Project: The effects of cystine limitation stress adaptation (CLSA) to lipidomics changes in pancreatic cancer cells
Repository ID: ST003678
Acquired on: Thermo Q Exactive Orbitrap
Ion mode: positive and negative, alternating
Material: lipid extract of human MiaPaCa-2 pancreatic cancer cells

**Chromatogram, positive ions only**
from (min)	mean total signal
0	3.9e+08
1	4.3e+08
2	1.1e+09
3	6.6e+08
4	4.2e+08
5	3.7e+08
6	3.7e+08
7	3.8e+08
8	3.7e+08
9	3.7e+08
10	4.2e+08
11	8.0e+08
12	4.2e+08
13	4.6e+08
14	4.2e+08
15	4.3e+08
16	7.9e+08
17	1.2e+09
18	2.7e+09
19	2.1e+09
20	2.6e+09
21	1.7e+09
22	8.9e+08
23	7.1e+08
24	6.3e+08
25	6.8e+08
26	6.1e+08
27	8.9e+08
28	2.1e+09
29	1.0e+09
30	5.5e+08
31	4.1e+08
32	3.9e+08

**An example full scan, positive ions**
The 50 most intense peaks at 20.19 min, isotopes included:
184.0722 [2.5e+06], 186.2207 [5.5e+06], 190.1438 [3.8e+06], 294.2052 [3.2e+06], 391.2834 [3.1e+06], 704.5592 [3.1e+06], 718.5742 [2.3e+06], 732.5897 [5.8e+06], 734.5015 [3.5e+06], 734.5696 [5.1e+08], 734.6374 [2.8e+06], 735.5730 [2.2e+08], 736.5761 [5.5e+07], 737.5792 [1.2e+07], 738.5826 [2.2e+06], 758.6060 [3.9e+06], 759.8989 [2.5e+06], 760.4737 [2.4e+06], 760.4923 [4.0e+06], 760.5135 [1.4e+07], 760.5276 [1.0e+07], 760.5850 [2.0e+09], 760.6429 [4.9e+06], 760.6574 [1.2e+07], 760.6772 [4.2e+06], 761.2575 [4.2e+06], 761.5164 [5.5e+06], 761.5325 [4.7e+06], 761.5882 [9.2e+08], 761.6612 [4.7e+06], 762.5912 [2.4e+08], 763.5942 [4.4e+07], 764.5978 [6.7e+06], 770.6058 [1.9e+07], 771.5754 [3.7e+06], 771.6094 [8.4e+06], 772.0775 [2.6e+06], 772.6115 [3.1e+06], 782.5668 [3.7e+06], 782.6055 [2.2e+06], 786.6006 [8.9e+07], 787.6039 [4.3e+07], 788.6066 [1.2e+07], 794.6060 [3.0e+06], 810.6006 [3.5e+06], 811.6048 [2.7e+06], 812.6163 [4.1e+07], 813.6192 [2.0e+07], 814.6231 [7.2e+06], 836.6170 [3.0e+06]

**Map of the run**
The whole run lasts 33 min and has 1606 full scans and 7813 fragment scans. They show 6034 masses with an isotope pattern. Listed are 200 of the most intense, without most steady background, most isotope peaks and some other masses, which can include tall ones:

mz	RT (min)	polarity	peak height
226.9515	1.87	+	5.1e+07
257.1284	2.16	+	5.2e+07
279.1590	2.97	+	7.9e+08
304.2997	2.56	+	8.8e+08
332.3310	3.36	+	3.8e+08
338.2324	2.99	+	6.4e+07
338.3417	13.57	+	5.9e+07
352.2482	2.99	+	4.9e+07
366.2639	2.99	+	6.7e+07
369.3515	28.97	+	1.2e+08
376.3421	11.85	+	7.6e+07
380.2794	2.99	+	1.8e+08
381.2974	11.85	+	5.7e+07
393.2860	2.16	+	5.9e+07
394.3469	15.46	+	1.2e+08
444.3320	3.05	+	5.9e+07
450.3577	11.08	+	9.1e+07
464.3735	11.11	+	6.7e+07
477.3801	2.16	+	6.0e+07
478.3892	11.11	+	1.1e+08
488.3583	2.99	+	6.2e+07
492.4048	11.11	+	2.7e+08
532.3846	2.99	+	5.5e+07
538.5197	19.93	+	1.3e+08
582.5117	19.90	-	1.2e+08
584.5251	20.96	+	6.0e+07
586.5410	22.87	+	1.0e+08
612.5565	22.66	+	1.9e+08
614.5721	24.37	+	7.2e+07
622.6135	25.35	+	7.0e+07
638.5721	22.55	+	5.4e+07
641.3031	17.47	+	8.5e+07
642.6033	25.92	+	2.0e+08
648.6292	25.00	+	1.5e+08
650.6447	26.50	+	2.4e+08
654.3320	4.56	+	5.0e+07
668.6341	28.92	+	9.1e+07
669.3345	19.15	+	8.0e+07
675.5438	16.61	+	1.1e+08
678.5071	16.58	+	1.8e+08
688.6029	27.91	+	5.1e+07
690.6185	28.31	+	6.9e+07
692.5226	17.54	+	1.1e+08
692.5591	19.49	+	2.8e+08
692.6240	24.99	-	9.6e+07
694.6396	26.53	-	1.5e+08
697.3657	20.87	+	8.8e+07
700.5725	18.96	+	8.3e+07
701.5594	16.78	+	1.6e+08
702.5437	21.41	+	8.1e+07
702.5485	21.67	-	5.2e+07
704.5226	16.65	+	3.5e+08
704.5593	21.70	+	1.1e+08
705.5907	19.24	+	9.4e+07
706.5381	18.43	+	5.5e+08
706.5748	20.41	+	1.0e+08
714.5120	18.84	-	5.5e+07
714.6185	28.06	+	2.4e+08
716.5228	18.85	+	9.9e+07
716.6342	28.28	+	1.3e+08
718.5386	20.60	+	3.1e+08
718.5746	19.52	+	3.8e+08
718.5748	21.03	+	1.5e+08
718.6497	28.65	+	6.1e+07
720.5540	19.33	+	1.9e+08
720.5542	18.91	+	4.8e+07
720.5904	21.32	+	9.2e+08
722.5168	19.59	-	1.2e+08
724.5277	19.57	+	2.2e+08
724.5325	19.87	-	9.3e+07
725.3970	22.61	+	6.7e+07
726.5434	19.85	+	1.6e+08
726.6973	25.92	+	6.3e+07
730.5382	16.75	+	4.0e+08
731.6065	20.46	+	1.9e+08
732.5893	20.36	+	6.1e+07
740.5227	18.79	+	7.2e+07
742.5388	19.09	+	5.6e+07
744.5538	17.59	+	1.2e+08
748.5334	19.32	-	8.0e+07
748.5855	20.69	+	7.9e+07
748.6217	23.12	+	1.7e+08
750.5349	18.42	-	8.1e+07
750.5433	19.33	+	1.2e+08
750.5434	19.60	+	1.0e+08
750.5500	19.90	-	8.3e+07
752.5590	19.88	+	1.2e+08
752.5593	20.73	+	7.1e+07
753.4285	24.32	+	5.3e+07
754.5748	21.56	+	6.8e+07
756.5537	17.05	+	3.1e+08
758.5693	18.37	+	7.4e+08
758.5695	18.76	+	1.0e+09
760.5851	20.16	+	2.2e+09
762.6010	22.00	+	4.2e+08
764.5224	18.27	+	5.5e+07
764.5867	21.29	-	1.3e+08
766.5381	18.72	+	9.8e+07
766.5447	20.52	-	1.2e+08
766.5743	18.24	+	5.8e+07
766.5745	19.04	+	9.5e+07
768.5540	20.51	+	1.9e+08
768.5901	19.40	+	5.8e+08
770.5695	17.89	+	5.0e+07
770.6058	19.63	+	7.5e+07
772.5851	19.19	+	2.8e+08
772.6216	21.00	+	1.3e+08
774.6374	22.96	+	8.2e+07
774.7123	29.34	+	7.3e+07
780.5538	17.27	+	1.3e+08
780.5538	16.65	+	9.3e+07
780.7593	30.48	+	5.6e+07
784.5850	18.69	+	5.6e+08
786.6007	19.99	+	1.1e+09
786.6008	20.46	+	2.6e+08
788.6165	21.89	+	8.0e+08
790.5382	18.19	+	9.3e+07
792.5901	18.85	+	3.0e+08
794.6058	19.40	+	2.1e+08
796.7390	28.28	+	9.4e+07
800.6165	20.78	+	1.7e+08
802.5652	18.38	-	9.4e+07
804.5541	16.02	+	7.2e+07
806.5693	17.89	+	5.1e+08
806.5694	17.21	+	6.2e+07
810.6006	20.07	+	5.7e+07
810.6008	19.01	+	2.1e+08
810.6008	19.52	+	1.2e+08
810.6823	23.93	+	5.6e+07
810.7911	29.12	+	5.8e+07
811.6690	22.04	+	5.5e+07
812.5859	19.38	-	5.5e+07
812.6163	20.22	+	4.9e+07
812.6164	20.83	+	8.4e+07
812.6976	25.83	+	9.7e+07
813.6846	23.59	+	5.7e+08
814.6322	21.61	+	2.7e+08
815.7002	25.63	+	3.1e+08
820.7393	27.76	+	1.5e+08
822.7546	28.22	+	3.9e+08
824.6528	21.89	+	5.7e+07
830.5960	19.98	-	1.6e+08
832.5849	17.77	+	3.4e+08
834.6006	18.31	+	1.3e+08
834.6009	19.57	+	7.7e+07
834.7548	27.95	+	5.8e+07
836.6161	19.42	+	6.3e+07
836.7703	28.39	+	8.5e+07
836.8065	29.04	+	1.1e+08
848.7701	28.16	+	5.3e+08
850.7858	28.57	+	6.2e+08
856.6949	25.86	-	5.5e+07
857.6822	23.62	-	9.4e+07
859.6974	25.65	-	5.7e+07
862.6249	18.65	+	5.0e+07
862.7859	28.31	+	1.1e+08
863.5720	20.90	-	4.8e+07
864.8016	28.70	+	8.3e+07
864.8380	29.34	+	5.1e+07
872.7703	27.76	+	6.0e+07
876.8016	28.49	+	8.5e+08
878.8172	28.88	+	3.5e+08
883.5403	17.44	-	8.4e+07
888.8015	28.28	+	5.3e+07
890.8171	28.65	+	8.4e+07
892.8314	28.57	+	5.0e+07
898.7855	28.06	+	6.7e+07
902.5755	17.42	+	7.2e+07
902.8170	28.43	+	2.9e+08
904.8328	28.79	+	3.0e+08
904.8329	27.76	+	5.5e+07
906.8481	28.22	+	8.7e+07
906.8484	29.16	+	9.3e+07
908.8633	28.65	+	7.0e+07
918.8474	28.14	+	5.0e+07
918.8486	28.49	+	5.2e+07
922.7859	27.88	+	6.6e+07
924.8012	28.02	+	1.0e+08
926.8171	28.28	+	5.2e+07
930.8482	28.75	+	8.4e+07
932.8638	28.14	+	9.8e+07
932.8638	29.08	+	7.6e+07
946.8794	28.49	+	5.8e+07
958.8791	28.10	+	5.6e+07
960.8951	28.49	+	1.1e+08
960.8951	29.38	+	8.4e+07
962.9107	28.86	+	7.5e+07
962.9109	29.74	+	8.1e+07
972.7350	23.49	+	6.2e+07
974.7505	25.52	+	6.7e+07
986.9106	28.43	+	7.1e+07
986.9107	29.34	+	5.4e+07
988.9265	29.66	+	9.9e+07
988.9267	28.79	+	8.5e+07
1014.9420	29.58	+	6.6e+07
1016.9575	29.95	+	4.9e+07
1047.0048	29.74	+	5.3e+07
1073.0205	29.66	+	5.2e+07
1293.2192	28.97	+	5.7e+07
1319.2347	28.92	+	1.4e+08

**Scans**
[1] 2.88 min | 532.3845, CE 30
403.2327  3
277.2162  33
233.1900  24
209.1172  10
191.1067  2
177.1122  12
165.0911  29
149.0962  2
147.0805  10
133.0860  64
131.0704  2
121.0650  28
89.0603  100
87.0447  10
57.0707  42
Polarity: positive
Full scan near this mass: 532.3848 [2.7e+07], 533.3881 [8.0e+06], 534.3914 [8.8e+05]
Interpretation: [M+NH4]+ of C28H50O8, probably CC(C)(C)CC(C)(C)c1ccc(OCCOCCOCCOCCOCCOCCOCCO)cc1. Likely class: Benzene and substituted derivatives.
Peaks: 57.0707 = C4H9+ from *C(C)(C)C | 87.0447 = C4H7O2+ | 121.0650 = C8H9O+ | 147.0805 = C10H11O+ | 165.0911 = C10H13O2+ | 209.1172 = C12H17O3+ | 233.1900 = C16H25O+ from *CCOc1ccc(C(C)(C)CC(C)(C)C)cc1 | 277.2162 = C18H29O2+ from *CCOCCOc1ccc(C(C)(C)CC(C)(C)C)cc1
Candidates for C28H50O8 [M+NH4]+, with the chance of each: CC(C)(C)CC(C)(C)c1ccc(OCCOCCOCCOCCOCCOCCOCCO)cc1, p=0.78 | none of these, p=0.22

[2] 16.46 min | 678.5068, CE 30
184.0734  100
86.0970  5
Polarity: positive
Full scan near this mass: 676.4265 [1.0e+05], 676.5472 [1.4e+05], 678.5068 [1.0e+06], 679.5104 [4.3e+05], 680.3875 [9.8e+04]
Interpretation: Level 3: PC 28:0 | C36H72NO8P | [M+H]+.
Peaks: 86.0970 = C5H12N+ | 184.0734 = C5H15NO4P+

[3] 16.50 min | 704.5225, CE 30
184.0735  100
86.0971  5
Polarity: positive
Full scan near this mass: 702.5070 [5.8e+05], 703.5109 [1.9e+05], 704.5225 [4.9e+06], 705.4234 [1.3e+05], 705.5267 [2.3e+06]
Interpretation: [M+H]+ of PC 30:1, C38H74NO8P.
Peaks: 86.0971 = C5H12N+ | 184.0735 = C5H15NO4P+

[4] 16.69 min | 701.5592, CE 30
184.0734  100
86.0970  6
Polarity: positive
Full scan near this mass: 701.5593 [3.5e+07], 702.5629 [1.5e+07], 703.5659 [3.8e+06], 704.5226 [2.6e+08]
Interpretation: Lipid: SM 34:2;O2 (C39H77N2O6P, [M+H]+).
Peaks: 86.0970 = C5H12N+ | 184.0734 = C5H15NO4P+

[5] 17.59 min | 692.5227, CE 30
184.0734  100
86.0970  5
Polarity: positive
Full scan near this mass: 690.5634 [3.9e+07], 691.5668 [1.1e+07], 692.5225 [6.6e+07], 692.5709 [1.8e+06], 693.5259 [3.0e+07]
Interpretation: [M+H]+ of PC 29:0, C37H74NO8P.
Peaks: 86.0970 = C5H12N+ | 184.0734 = C5H15NO4P+

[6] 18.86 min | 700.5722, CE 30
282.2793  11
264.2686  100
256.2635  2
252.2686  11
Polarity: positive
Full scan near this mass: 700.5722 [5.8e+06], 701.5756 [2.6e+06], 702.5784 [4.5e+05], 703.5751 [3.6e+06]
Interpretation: The fragments point to hexosylceramide: HexCer 18:1;O2/16:0, C40H77NO8, [M+H]+.
Peaks: 252.2686 = C17H34N+ | 264.2686 = C18H34N+ | 282.2793 = C18H36NO+

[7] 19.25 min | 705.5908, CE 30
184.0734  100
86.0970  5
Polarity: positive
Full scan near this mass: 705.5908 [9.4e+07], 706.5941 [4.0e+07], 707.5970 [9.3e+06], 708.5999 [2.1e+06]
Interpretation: [M+H]+ of SM 34:0;O2, C39H81N2O6P (rule-based lipid annotation).
Peaks: 86.0970 = C5H12N+ | 184.0734 = C5H15NO4P+

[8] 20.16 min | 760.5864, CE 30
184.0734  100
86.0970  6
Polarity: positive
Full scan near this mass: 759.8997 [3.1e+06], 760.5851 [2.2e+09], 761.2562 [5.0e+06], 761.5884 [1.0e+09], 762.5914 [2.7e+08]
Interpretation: phosphatidylcholine; PC 34:1; C42H82NO8P; [M+H]+. Only the total of carbons and double bonds is known.
Peaks: 86.0970 = C5H12N+ | 184.0734 = C5H15NO4P+

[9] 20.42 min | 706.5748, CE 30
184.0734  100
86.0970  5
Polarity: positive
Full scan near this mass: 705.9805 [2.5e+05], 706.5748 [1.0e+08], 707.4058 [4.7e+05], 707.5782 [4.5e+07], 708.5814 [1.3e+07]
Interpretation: [M+H]+ of PC O-31:0, C39H80NO7P (rule-based lipid annotation).
Peaks: 86.0970 = C5H12N+ | 184.0734 = C5H15NO4P+

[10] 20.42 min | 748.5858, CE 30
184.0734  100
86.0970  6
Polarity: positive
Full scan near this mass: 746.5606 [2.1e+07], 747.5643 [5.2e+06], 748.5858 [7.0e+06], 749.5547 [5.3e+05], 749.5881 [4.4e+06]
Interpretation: Lipid: PC 33:0 (C41H82NO8P, [M+H]+).
Peaks: 86.0970 = C5H12N+ | 184.0734 = C5H15NO4P+

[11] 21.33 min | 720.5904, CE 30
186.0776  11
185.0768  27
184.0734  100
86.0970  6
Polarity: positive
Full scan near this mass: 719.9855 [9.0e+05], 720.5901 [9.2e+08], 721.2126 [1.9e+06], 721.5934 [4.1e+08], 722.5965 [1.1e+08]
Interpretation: Level 3: PC O-32:0 | C40H82NO7P | [M+H]+.
Peaks: 86.0970 = C5H12N+ | 184.0734 = C5H15NO4P+

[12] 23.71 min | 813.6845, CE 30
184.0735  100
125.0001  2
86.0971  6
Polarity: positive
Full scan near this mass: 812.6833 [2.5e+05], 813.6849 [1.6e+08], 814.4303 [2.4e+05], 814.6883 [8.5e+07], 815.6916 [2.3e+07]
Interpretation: sphingomyelin; SM 42:2;O2; C47H93N2O6P; [M+H]+.
Peaks: 86.0971 = C5H12N+ | 184.0735 = C5H15NO4P+

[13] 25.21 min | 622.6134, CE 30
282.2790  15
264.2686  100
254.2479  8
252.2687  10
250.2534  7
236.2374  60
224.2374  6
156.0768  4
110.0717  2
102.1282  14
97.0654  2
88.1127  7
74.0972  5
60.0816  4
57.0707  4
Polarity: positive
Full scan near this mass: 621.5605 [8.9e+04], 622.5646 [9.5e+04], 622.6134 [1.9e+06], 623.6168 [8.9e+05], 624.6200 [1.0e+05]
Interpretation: Lipid: Cer 40:1;O2 (C40H79NO3, [M+H]+).
Peaks: 57.0707 = C4H9+ | 74.0972 = C4H12N+ | 88.1127 = C5H14N+ | 102.1282 = C6H16N+ | 224.2374 = C15H30N+ | 236.2374 = C16H30N+ | 250.2534 = C17H32N+ | 252.2687 = C17H34N+ | 254.2479 = C16H32NO+ | 264.2686 = C18H34N+ | 282.2790 = C18H36NO+

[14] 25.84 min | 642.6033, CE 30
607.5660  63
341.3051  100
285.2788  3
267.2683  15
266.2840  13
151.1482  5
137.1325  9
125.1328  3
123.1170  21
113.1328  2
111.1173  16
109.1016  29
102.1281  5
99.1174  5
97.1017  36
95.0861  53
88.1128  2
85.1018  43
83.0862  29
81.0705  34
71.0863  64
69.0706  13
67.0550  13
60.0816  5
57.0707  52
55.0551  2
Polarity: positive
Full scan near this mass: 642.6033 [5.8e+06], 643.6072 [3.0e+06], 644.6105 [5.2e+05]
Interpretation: Level 3: DG 18:0_18:0 | C39H76O5 | [M+NH4]+.
Peaks: 57.0707 = C4H9+ | 67.0550 = C5H7+ | 69.0706 = C5H9+ | 71.0863 = C5H11+ | 81.0705 = C6H9+ | 83.0862 = C6H11+ | 85.1018 = C6H13+ | 95.0861 = C7H11+ | 97.1017 = C7H13+ | 99.1174 = C7H15+ | 102.1281 = C6H16N+ | 109.1016 = C8H13+ | 111.1173 = C8H15+ | 123.1170 = C9H15+ | 137.1325 = C10H17+ | 151.1482 = C11H19+ | 266.2840 = C18H36N+ | 267.2683 = C18H35O+ | 341.3051 = C21H41O3+ | 607.5660 = C39H75O4+ (loss of H2O + NH3)

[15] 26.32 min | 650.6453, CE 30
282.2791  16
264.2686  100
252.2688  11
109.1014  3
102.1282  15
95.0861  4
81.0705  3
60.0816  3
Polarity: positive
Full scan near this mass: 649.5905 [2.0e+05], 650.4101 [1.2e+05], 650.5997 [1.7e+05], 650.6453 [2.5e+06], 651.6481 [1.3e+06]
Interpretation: Fragments are those of a ceramide. Mass fits Cer 18:1;O2/24:0, C42H83NO3, as [M+H]+. Double-bond positions are not determined.
Peaks: 95.0861 = C7H11+ | 102.1282 = C6H16N+ | 252.2688 = C17H34N+ | 264.2686 = C18H34N+ | 282.2791 = C18H36NO+

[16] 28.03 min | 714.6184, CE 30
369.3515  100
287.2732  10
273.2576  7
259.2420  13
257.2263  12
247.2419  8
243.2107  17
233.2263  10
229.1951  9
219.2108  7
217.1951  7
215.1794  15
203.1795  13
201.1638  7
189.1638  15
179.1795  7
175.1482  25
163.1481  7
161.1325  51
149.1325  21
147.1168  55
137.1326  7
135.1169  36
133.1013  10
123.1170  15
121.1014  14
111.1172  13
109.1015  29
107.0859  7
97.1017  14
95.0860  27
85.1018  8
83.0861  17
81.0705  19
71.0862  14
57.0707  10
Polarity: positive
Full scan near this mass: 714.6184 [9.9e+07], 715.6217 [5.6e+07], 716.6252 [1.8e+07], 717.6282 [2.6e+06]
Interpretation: cholesteryl ester; CE 22:6; C49H76O2; [M+NH4]+.
Peaks: 57.0707 = C4H9+ | 71.0862 = C5H11+ | 81.0705 = C6H9+ | 83.0861 = C6H11+ | 85.1018 = C6H13+ | 95.0860 = C7H11+ | 97.1017 = C7H13+ | 107.0859 = C8H11+ | 109.1015 = C8H13+ | 111.1172 = C8H15+ | 121.1014 = C9H13+ | 123.1170 = C9H15+ | 133.1013 = C10H13+ | 135.1169 = C10H15+ | 137.1326 = C10H17+ | 147.1168 = C11H15+ | 149.1325 = C11H17+ | 161.1325 = C12H17+ | 163.1481 = C12H19+ | 175.1482 = C13H19+ | 179.1795 = C13H23+ | 189.1638 = C14H21+ | 201.1638 = C15H21+ | 203.1795 = C15H23+ | 215.1794 = C16H23+ | 217.1951 = C16H25+ | 219.2108 = C16H27+ | 229.1951 = C17H25+ | 233.2263 = C17H29+ | 243.2107 = C18H27+ | 247.2419 = C18H31+ | 257.2263 = C19H29+ | 259.2420 = C19H31+ | 273.2576 = C20H33+ | 287.2732 = C21H35+ | 369.3515 = C27H45+

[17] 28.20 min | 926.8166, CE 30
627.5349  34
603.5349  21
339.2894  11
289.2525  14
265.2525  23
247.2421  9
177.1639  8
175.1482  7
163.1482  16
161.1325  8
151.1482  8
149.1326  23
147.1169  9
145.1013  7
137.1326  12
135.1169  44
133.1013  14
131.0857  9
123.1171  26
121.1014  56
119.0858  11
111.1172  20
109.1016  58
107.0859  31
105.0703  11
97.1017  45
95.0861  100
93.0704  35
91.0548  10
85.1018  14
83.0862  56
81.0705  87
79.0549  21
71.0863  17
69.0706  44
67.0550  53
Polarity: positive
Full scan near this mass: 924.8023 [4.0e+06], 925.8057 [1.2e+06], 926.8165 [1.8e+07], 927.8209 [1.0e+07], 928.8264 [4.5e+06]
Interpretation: Level 3: TG 56:5 | C59H104O6 | [M+NH4]+.
Peaks: 67.0550 = C5H7+ | 69.0706 = C5H9+ | 71.0863 = C5H11+ | 79.0549 = C6H7+ | 81.0705 = C6H9+ | 83.0862 = C6H11+ | 85.1018 = C6H13+ | 91.0548 = C7H7+ | 93.0704 = C7H9+ | 95.0861 = C7H11+ | 97.1017 = C7H13+ | 105.0703 = C8H9+ | 107.0859 = C8H11+ | 109.1016 = C8H13+ | 111.1172 = C8H15+ | 119.0858 = C9H11+ | 121.1014 = C9H13+ | 123.1171 = C9H15+ | 131.0857 = C10H11+ | 133.1013 = C10H13+ | 135.1169 = C10H15+ | 137.1326 = C10H17+ | 145.1013 = C11H13+ | 147.1169 = C11H15+ | 149.1326 = C11H17+ | 151.1482 = C11H19+ | 161.1325 = C12H17+ | 163.1482 = C12H19+ | 175.1482 = C13H19+ | 177.1639 = C13H21+ | 247.2421 = C18H31+ | 265.2525 = C18H33O+ | 289.2525 = C20H33O+ | 339.2894 = C21H39O3+ | 603.5349 = C39H71O4+ | 627.5349 = C41H71O4+

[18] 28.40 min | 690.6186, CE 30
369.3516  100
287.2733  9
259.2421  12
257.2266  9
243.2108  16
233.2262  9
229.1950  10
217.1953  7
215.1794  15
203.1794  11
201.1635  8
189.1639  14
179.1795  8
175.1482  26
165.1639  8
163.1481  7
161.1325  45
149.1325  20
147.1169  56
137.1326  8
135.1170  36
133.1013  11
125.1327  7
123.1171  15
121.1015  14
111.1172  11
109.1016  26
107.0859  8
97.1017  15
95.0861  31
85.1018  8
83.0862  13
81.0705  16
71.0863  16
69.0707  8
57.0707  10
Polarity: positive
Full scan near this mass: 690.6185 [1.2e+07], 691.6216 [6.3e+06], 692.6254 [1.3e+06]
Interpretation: CE 20:4, C47H76O2, [M+NH4]+; cholesteryl ester by its class-specific fragments.
Peaks: 57.0707 = C4H9+ | 69.0707 = C5H9+ | 71.0863 = C5H11+ | 81.0705 = C6H9+ | 83.0862 = C6H11+ | 85.1018 = C6H13+ | 95.0861 = C7H11+ | 97.1017 = C7H13+ | 107.0859 = C8H11+ | 109.1016 = C8H13+ | 111.1172 = C8H15+ | 121.1015 = C9H13+ | 123.1171 = C9H15+ | 125.1327 = C9H17+ | 133.1013 = C10H13+ | 135.1170 = C10H15+ | 137.1326 = C10H17+ | 147.1169 = C11H15+ | 149.1325 = C11H17+ | 161.1325 = C12H17+ | 163.1481 = C12H19+ | 165.1639 = C12H21+ | 175.1482 = C13H19+ | 179.1795 = C13H23+ | 189.1639 = C14H21+ | 201.1635 = C15H21+ | 203.1794 = C15H23+ | 215.1794 = C16H23+ | 217.1953 = C16H25+ | 229.1950 = C17H25+ | 233.2262 = C17H29+ | 243.2108 = C18H27+ | 257.2266 = C19H29+ | 259.2421 = C19H31+ | 287.2733 = C21H35+ | 369.3516 = C27H45+

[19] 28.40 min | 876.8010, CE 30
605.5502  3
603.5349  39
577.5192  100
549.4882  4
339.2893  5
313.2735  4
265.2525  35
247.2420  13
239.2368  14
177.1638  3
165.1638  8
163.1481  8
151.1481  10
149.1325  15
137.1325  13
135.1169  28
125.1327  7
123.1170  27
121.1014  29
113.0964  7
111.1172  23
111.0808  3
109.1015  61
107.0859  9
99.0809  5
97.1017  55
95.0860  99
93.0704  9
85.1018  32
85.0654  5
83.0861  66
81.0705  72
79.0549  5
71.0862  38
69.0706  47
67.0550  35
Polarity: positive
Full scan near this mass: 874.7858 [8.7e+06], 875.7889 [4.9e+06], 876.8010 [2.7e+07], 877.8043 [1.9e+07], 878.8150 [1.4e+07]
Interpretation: Lipid: TG 52:2 (C55H102O6, [M+NH4]+).
Peaks: 67.0550 = C5H7+ | 69.0706 = C5H9+ | 71.0862 = C5H11+ | 79.0549 = C6H7+ | 81.0705 = C6H9+ | 83.0861 = C6H11+ | 85.0654 = C5H9O+ | 85.1018 = C6H13+ | 93.0704 = C7H9+ | 95.0860 = C7H11+ | 97.1017 = C7H13+ | 99.0809 = C6H11O+ | 107.0859 = C8H11+ | 109.1015 = C8H13+ | 111.1172 = C8H15+ | 113.0964 = C7H13O+ | 121.1014 = C9H13+ | 123.1170 = C9H15+ | 125.1327 = C9H17+ | 135.1169 = C10H15+ | 137.1325 = C10H17+ | 149.1325 = C11H17+ | 151.1481 = C11H19+ | 163.1481 = C12H19+ | 165.1638 = C12H21+ | 239.2368 = C16H31O+ | 247.2420 = C18H31+ | 265.2525 = C18H33O+ | 313.2735 = C19H37O3+ | 339.2893 = C21H39O3+ | 577.5192 = C37H69O4+ | 603.5349 = C39H71O4+

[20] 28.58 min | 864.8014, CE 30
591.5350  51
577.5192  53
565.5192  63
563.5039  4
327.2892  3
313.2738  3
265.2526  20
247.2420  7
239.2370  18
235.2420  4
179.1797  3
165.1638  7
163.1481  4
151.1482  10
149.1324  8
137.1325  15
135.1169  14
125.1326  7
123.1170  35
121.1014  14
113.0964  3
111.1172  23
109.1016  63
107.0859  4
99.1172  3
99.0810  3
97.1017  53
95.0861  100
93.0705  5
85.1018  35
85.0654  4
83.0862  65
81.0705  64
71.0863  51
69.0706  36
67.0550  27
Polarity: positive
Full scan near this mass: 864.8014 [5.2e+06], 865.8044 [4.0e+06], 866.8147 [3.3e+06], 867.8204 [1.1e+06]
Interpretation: Level 3: TG 51:1 | C54H102O6 | [M+NH4]+.
Peaks: 67.0550 = C5H7+ | 69.0706 = C5H9+ | 71.0863 = C5H11+ | 81.0705 = C6H9+ | 83.0862 = C6H11+ | 85.1018 = C6H13+ | 93.0705 = C7H9+ | 95.0861 = C7H11+ | 97.1017 = C7H13+ | 107.0859 = C8H11+ | 109.1016 = C8H13+ | 111.1172 = C8H15+ | 121.1014 = C9H13+ | 123.1170 = C9H15+ | 125.1326 = C9H17+ | 135.1169 = C10H15+ | 137.1325 = C10H17+ | 149.1324 = C11H17+ | 151.1482 = C11H19+ | 165.1638 = C12H21+ | 239.2370 = C16H31O+ | 247.2420 = C18H31+ | 265.2526 = C18H33O+ | 565.5192 = C36H69O4+ | 577.5192 = C37H69O4+ | 591.5350 = C38H71O4+

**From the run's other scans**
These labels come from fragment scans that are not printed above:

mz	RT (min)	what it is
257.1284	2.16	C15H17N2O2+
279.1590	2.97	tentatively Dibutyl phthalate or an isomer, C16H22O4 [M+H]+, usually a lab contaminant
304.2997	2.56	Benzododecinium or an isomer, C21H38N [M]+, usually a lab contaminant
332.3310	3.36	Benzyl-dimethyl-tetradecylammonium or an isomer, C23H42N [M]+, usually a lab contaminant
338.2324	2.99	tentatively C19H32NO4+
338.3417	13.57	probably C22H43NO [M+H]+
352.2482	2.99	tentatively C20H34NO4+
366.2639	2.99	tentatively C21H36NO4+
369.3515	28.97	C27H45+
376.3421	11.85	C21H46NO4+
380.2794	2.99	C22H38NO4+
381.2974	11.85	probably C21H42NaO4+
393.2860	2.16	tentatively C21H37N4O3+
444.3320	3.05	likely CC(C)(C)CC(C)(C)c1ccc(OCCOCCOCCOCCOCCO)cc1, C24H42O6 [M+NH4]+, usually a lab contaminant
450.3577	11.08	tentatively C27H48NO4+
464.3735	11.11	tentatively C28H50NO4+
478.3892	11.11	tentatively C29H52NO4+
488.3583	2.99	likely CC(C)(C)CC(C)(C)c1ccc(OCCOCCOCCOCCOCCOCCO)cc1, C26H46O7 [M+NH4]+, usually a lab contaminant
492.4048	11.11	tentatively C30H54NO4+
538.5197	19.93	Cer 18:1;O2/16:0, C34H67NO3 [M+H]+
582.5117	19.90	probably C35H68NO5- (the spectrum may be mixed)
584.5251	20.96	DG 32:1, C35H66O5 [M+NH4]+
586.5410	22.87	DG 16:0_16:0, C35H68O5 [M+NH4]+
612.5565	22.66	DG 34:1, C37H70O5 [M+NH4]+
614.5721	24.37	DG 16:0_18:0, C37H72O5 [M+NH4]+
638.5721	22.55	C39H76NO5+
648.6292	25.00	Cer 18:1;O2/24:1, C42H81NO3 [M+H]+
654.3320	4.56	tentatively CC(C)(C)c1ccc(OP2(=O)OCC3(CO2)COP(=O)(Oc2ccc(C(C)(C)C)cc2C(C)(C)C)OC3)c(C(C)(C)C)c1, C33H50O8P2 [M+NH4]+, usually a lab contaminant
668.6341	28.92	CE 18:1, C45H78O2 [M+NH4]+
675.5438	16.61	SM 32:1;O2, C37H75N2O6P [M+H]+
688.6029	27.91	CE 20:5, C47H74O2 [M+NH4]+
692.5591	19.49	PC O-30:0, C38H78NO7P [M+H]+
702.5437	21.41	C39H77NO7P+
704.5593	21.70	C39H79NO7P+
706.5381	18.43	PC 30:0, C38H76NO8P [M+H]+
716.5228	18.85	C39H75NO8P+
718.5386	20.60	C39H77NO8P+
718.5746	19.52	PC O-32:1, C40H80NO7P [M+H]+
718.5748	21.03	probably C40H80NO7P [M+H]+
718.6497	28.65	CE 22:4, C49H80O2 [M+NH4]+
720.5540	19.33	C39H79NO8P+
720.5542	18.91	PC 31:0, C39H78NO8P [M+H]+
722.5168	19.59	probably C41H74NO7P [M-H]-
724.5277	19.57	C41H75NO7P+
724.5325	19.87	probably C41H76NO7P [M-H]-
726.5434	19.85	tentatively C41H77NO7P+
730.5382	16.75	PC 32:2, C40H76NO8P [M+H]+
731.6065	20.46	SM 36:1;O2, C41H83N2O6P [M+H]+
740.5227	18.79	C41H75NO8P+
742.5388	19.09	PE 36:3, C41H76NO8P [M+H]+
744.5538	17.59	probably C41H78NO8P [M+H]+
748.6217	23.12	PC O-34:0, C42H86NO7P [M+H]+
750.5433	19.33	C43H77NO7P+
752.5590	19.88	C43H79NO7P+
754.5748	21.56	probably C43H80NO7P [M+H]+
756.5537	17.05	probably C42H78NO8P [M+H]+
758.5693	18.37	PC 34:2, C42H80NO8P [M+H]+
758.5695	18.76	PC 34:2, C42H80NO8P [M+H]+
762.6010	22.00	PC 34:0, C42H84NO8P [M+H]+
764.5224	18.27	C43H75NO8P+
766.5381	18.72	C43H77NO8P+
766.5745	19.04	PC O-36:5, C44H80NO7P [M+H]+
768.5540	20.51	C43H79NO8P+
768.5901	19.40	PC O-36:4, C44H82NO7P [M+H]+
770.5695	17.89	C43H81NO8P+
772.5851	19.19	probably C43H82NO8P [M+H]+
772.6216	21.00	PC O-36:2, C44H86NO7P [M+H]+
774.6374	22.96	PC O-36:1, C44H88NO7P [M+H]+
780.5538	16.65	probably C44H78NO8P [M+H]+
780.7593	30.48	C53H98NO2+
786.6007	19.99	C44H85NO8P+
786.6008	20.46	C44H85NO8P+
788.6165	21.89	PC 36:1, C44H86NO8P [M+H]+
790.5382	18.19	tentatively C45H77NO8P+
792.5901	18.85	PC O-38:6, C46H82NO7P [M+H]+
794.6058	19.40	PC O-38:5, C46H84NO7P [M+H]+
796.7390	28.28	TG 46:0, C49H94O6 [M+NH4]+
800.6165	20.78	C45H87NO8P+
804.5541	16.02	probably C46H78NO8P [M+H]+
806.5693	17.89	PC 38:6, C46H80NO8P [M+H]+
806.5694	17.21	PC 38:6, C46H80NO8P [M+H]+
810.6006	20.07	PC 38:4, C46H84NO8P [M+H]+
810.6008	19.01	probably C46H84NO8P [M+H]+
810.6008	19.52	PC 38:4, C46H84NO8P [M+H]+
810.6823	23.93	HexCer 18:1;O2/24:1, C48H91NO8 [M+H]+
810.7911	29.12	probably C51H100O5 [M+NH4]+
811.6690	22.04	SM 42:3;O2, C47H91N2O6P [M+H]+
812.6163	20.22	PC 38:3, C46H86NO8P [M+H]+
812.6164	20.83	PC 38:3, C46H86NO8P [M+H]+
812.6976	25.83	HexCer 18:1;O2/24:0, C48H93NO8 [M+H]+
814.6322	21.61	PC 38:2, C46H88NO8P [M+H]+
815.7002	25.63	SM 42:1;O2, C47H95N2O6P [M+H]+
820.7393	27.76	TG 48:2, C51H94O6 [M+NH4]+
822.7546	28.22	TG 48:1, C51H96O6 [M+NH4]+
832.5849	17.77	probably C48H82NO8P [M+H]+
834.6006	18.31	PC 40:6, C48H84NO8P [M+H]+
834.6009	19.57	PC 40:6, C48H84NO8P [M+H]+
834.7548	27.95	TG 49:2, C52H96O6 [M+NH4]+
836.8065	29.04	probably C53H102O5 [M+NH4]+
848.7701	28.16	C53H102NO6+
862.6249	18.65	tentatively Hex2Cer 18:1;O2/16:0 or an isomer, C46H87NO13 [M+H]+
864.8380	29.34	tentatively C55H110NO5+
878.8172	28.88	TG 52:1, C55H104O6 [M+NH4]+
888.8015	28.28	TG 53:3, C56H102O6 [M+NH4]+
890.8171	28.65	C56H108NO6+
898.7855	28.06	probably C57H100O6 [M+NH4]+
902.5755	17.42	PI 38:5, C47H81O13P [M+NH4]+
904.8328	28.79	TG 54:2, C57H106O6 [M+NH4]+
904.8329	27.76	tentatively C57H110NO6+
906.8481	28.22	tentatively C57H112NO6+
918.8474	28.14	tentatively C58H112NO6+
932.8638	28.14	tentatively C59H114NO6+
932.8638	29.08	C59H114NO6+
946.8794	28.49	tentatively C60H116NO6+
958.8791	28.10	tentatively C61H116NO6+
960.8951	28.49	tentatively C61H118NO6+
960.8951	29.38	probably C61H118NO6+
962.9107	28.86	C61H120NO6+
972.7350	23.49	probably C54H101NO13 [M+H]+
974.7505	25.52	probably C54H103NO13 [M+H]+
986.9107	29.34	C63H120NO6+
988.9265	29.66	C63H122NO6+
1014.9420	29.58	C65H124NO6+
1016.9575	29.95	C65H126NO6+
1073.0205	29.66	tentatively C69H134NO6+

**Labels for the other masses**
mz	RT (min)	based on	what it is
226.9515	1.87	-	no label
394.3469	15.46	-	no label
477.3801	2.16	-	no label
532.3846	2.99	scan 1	likely CC(C)(C)CC(C)(C)c1ccc(OCCOCCOCCOCCOCCOCCOCCO)cc1, C28H50O8 [M+NH4]+, usually a lab contaminant
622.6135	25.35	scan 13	Cer 40:1;O2, C40H79NO3 [M+H]+
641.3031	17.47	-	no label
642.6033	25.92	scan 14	DG 18:0_18:0, C39H76O5 [M+NH4]+
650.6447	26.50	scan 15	Cer 18:1;O2/24:0, C42H83NO3 [M+H]+
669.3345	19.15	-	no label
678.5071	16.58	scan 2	PC 28:0, C36H72NO8P [M+H]+
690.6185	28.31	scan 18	CE 20:4, C47H76O2 [M+NH4]+
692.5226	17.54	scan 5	PC 29:0, C37H74NO8P [M+H]+
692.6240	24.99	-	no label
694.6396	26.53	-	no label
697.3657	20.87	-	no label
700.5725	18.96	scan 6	HexCer 18:1;O2/16:0, C40H77NO8 [M+H]+
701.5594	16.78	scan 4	SM 34:2;O2, C39H77N2O6P [M+H]+
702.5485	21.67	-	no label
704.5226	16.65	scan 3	PC 30:1, C38H74NO8P [M+H]+
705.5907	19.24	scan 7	SM 34:0;O2, C39H81N2O6P [M+H]+
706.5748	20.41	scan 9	PC O-31:0, C39H80NO7P [M+H]+
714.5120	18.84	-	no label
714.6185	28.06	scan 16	CE 22:6, C49H76O2 [M+NH4]+
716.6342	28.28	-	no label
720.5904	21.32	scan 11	PC O-32:0, C40H82NO7P [M+H]+
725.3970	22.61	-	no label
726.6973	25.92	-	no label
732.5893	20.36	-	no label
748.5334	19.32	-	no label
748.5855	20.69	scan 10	PC 33:0, C41H82NO8P [M+H]+
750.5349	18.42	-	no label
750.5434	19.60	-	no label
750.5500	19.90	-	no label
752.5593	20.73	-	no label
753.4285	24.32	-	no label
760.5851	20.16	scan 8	PC 34:1, C42H82NO8P [M+H]+
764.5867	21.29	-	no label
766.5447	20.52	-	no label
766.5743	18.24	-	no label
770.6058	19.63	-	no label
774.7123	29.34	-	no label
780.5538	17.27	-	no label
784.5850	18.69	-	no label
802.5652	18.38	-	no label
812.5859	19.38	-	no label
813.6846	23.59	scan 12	SM 42:2;O2, C47H93N2O6P [M+H]+
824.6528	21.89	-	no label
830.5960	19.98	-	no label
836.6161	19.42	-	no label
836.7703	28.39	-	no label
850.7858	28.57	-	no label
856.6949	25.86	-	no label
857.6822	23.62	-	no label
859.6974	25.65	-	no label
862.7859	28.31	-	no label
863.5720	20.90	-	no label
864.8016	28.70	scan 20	TG 51:1, C54H102O6 [M+NH4]+
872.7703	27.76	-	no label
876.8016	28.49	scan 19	TG 52:2, C55H102O6 [M+NH4]+
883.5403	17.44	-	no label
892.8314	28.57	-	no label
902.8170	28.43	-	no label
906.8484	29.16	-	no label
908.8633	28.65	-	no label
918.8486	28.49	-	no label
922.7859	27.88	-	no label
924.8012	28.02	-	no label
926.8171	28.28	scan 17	TG 56:5, C59H104O6 [M+NH4]+
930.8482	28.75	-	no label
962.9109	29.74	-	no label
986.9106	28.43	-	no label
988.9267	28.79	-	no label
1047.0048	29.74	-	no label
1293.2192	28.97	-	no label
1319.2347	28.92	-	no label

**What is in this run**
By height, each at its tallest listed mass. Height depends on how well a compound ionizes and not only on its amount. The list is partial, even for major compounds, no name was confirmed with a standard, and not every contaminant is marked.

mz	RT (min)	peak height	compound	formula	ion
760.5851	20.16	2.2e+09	PC 34:1	C42H82NO8P	[M+H]+
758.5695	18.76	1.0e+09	PC 34:2	C42H80NO8P	[M+H]+
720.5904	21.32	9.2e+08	PC O-32:0	C40H82NO7P	[M+H]+
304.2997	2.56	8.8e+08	Benzododecinium or an isomer, usually a lab contaminant	C21H38N	[M]+
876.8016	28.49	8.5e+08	TG 52:2	C55H102O6	[M+NH4]+
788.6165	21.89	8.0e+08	PC 36:1	C44H86NO8P	[M+H]+
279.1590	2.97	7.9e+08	tentatively Dibutyl phthalate or an isomer, usually a lab contaminant	C16H22O4	[M+H]+
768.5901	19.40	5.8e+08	PC O-36:4	C44H82NO7P	[M+H]+
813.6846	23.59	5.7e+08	SM 42:2;O2	C47H93N2O6P	[M+H]+
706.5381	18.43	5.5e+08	PC 30:0	C38H76NO8P	[M+H]+
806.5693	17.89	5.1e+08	PC 38:6	C46H80NO8P	[M+H]+
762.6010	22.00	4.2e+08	PC 34:0	C42H84NO8P	[M+H]+
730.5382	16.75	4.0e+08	PC 32:2	C40H76NO8P	[M+H]+
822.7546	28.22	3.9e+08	TG 48:1	C51H96O6	[M+NH4]+
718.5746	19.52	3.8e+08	PC O-32:1	C40H80NO7P	[M+H]+
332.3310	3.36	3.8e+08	Benzyl-dimethyl-tetradecylammonium or an isomer, usually a lab contaminant	C23H42N	[M]+
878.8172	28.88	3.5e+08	TG 52:1	C55H104O6	[M+NH4]+
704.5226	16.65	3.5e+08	PC 30:1	C38H74NO8P	[M+H]+
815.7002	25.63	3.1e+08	SM 42:1;O2	C47H95N2O6P	[M+H]+
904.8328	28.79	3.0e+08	TG 54:2	C57H106O6	[M+NH4]+
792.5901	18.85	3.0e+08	PC O-38:6	C46H82NO7P	[M+H]+
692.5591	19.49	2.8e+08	PC O-30:0	C38H78NO7P	[M+H]+
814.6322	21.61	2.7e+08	PC 38:2	C46H88NO8P	[M+H]+
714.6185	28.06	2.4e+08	CE 22:6	C49H76O2	[M+NH4]+
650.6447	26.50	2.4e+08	Cer 18:1;O2/24:0	C42H83NO3	[M+H]+
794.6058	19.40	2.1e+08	PC O-38:5	C46H84NO7P	[M+H]+
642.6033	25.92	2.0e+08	DG 18:0_18:0	C39H76O5	[M+NH4]+
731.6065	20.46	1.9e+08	SM 36:1;O2	C41H83N2O6P	[M+H]+
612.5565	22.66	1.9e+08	DG 34:1	C37H70O5	[M+NH4]+
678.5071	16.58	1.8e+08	PC 28:0	C36H72NO8P	[M+H]+
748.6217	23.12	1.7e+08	PC O-34:0	C42H86NO7P	[M+H]+
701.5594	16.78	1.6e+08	SM 34:2;O2	C39H77N2O6P	[M+H]+
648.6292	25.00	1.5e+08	Cer 18:1;O2/24:1	C42H81NO3	[M+H]+
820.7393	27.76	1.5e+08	TG 48:2	C51H94O6	[M+NH4]+
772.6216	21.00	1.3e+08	PC O-36:2	C44H86NO7P	[M+H]+
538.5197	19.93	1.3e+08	Cer 18:1;O2/16:0	C34H67NO3	[M+H]+
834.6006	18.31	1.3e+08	PC 40:6	C48H84NO8P	[M+H]+
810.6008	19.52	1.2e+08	PC 38:4	C46H84NO8P	[M+H]+
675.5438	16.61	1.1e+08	SM 32:1;O2	C37H75N2O6P	[M+H]+
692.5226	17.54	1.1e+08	PC 29:0	C37H74NO8P	[M+H]+
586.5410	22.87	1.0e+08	DG 16:0_16:0	C35H68O5	[M+NH4]+
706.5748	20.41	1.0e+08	PC O-31:0	C39H80NO7P	[M+H]+
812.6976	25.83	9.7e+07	HexCer 18:1;O2/24:0	C48H93NO8	[M+H]+
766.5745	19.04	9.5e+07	PC O-36:5	C44H80NO7P	[M+H]+
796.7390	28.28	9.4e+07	TG 46:0	C49H94O6	[M+NH4]+
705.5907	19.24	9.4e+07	SM 34:0;O2	C39H81N2O6P	[M+H]+
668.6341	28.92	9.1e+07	CE 18:1	C45H78O2	[M+NH4]+
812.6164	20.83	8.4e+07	PC 38:3	C46H86NO8P	[M+H]+
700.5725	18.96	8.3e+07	HexCer 18:1;O2/16:0	C40H77NO8	[M+H]+
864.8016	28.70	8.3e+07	TG 51:1	C54H102O6	[M+NH4]+
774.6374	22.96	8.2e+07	PC O-36:1	C44H88NO7P	[M+H]+
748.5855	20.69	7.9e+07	PC 33:0	C41H82NO8P	[M+H]+
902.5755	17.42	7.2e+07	PI 38:5	C47H81O13P	[M+NH4]+
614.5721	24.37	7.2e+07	DG 16:0_18:0	C37H72O5	[M+NH4]+
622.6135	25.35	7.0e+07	Cer 40:1;O2	C40H79NO3	[M+H]+
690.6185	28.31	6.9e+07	CE 20:4	C47H76O2	[M+NH4]+
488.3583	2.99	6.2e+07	likely CC(C)(C)CC(C)(C)c1ccc(OCCOCCOCCOCCOCCOCCO)cc1, usually a lab contaminant	C26H46O7	[M+NH4]+
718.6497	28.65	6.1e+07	CE 22:4	C49H80O2	[M+NH4]+
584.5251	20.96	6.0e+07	DG 32:1	C35H66O5	[M+NH4]+
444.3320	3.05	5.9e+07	likely CC(C)(C)CC(C)(C)c1ccc(OCCOCCOCCOCCOCCO)cc1, usually a lab contaminant	C24H42O6	[M+NH4]+
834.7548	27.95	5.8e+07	TG 49:2	C52H96O6	[M+NH4]+
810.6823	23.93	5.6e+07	HexCer 18:1;O2/24:1	C48H91NO8	[M+H]+
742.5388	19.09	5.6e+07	PE 36:3	C41H76NO8P	[M+H]+
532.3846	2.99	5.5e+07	likely CC(C)(C)CC(C)(C)c1ccc(OCCOCCOCCOCCOCCOCCOCCO)cc1, usually a lab contaminant	C28H50O8	[M+NH4]+
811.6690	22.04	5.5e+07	SM 42:3;O2	C47H91N2O6P	[M+H]+
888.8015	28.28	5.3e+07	TG 53:3	C56H102O6	[M+NH4]+
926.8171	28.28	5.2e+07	TG 56:5	C59H104O6	[M+NH4]+
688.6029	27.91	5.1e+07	CE 20:5	C47H74O2	[M+NH4]+
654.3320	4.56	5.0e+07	tentatively CC(C)(C)c1ccc(OP2(=O)OCC3(CO2)COP(=O)(Oc2ccc(C(C)(C)C)cc2C(C)(C)C)OC3)c(C(C)(C)C)c1, usually a lab contaminant	C33H50O8P2	[M+NH4]+
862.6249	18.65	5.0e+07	tentatively Hex2Cer 18:1;O2/16:0 or an isomer	C46H87NO13	[M+H]+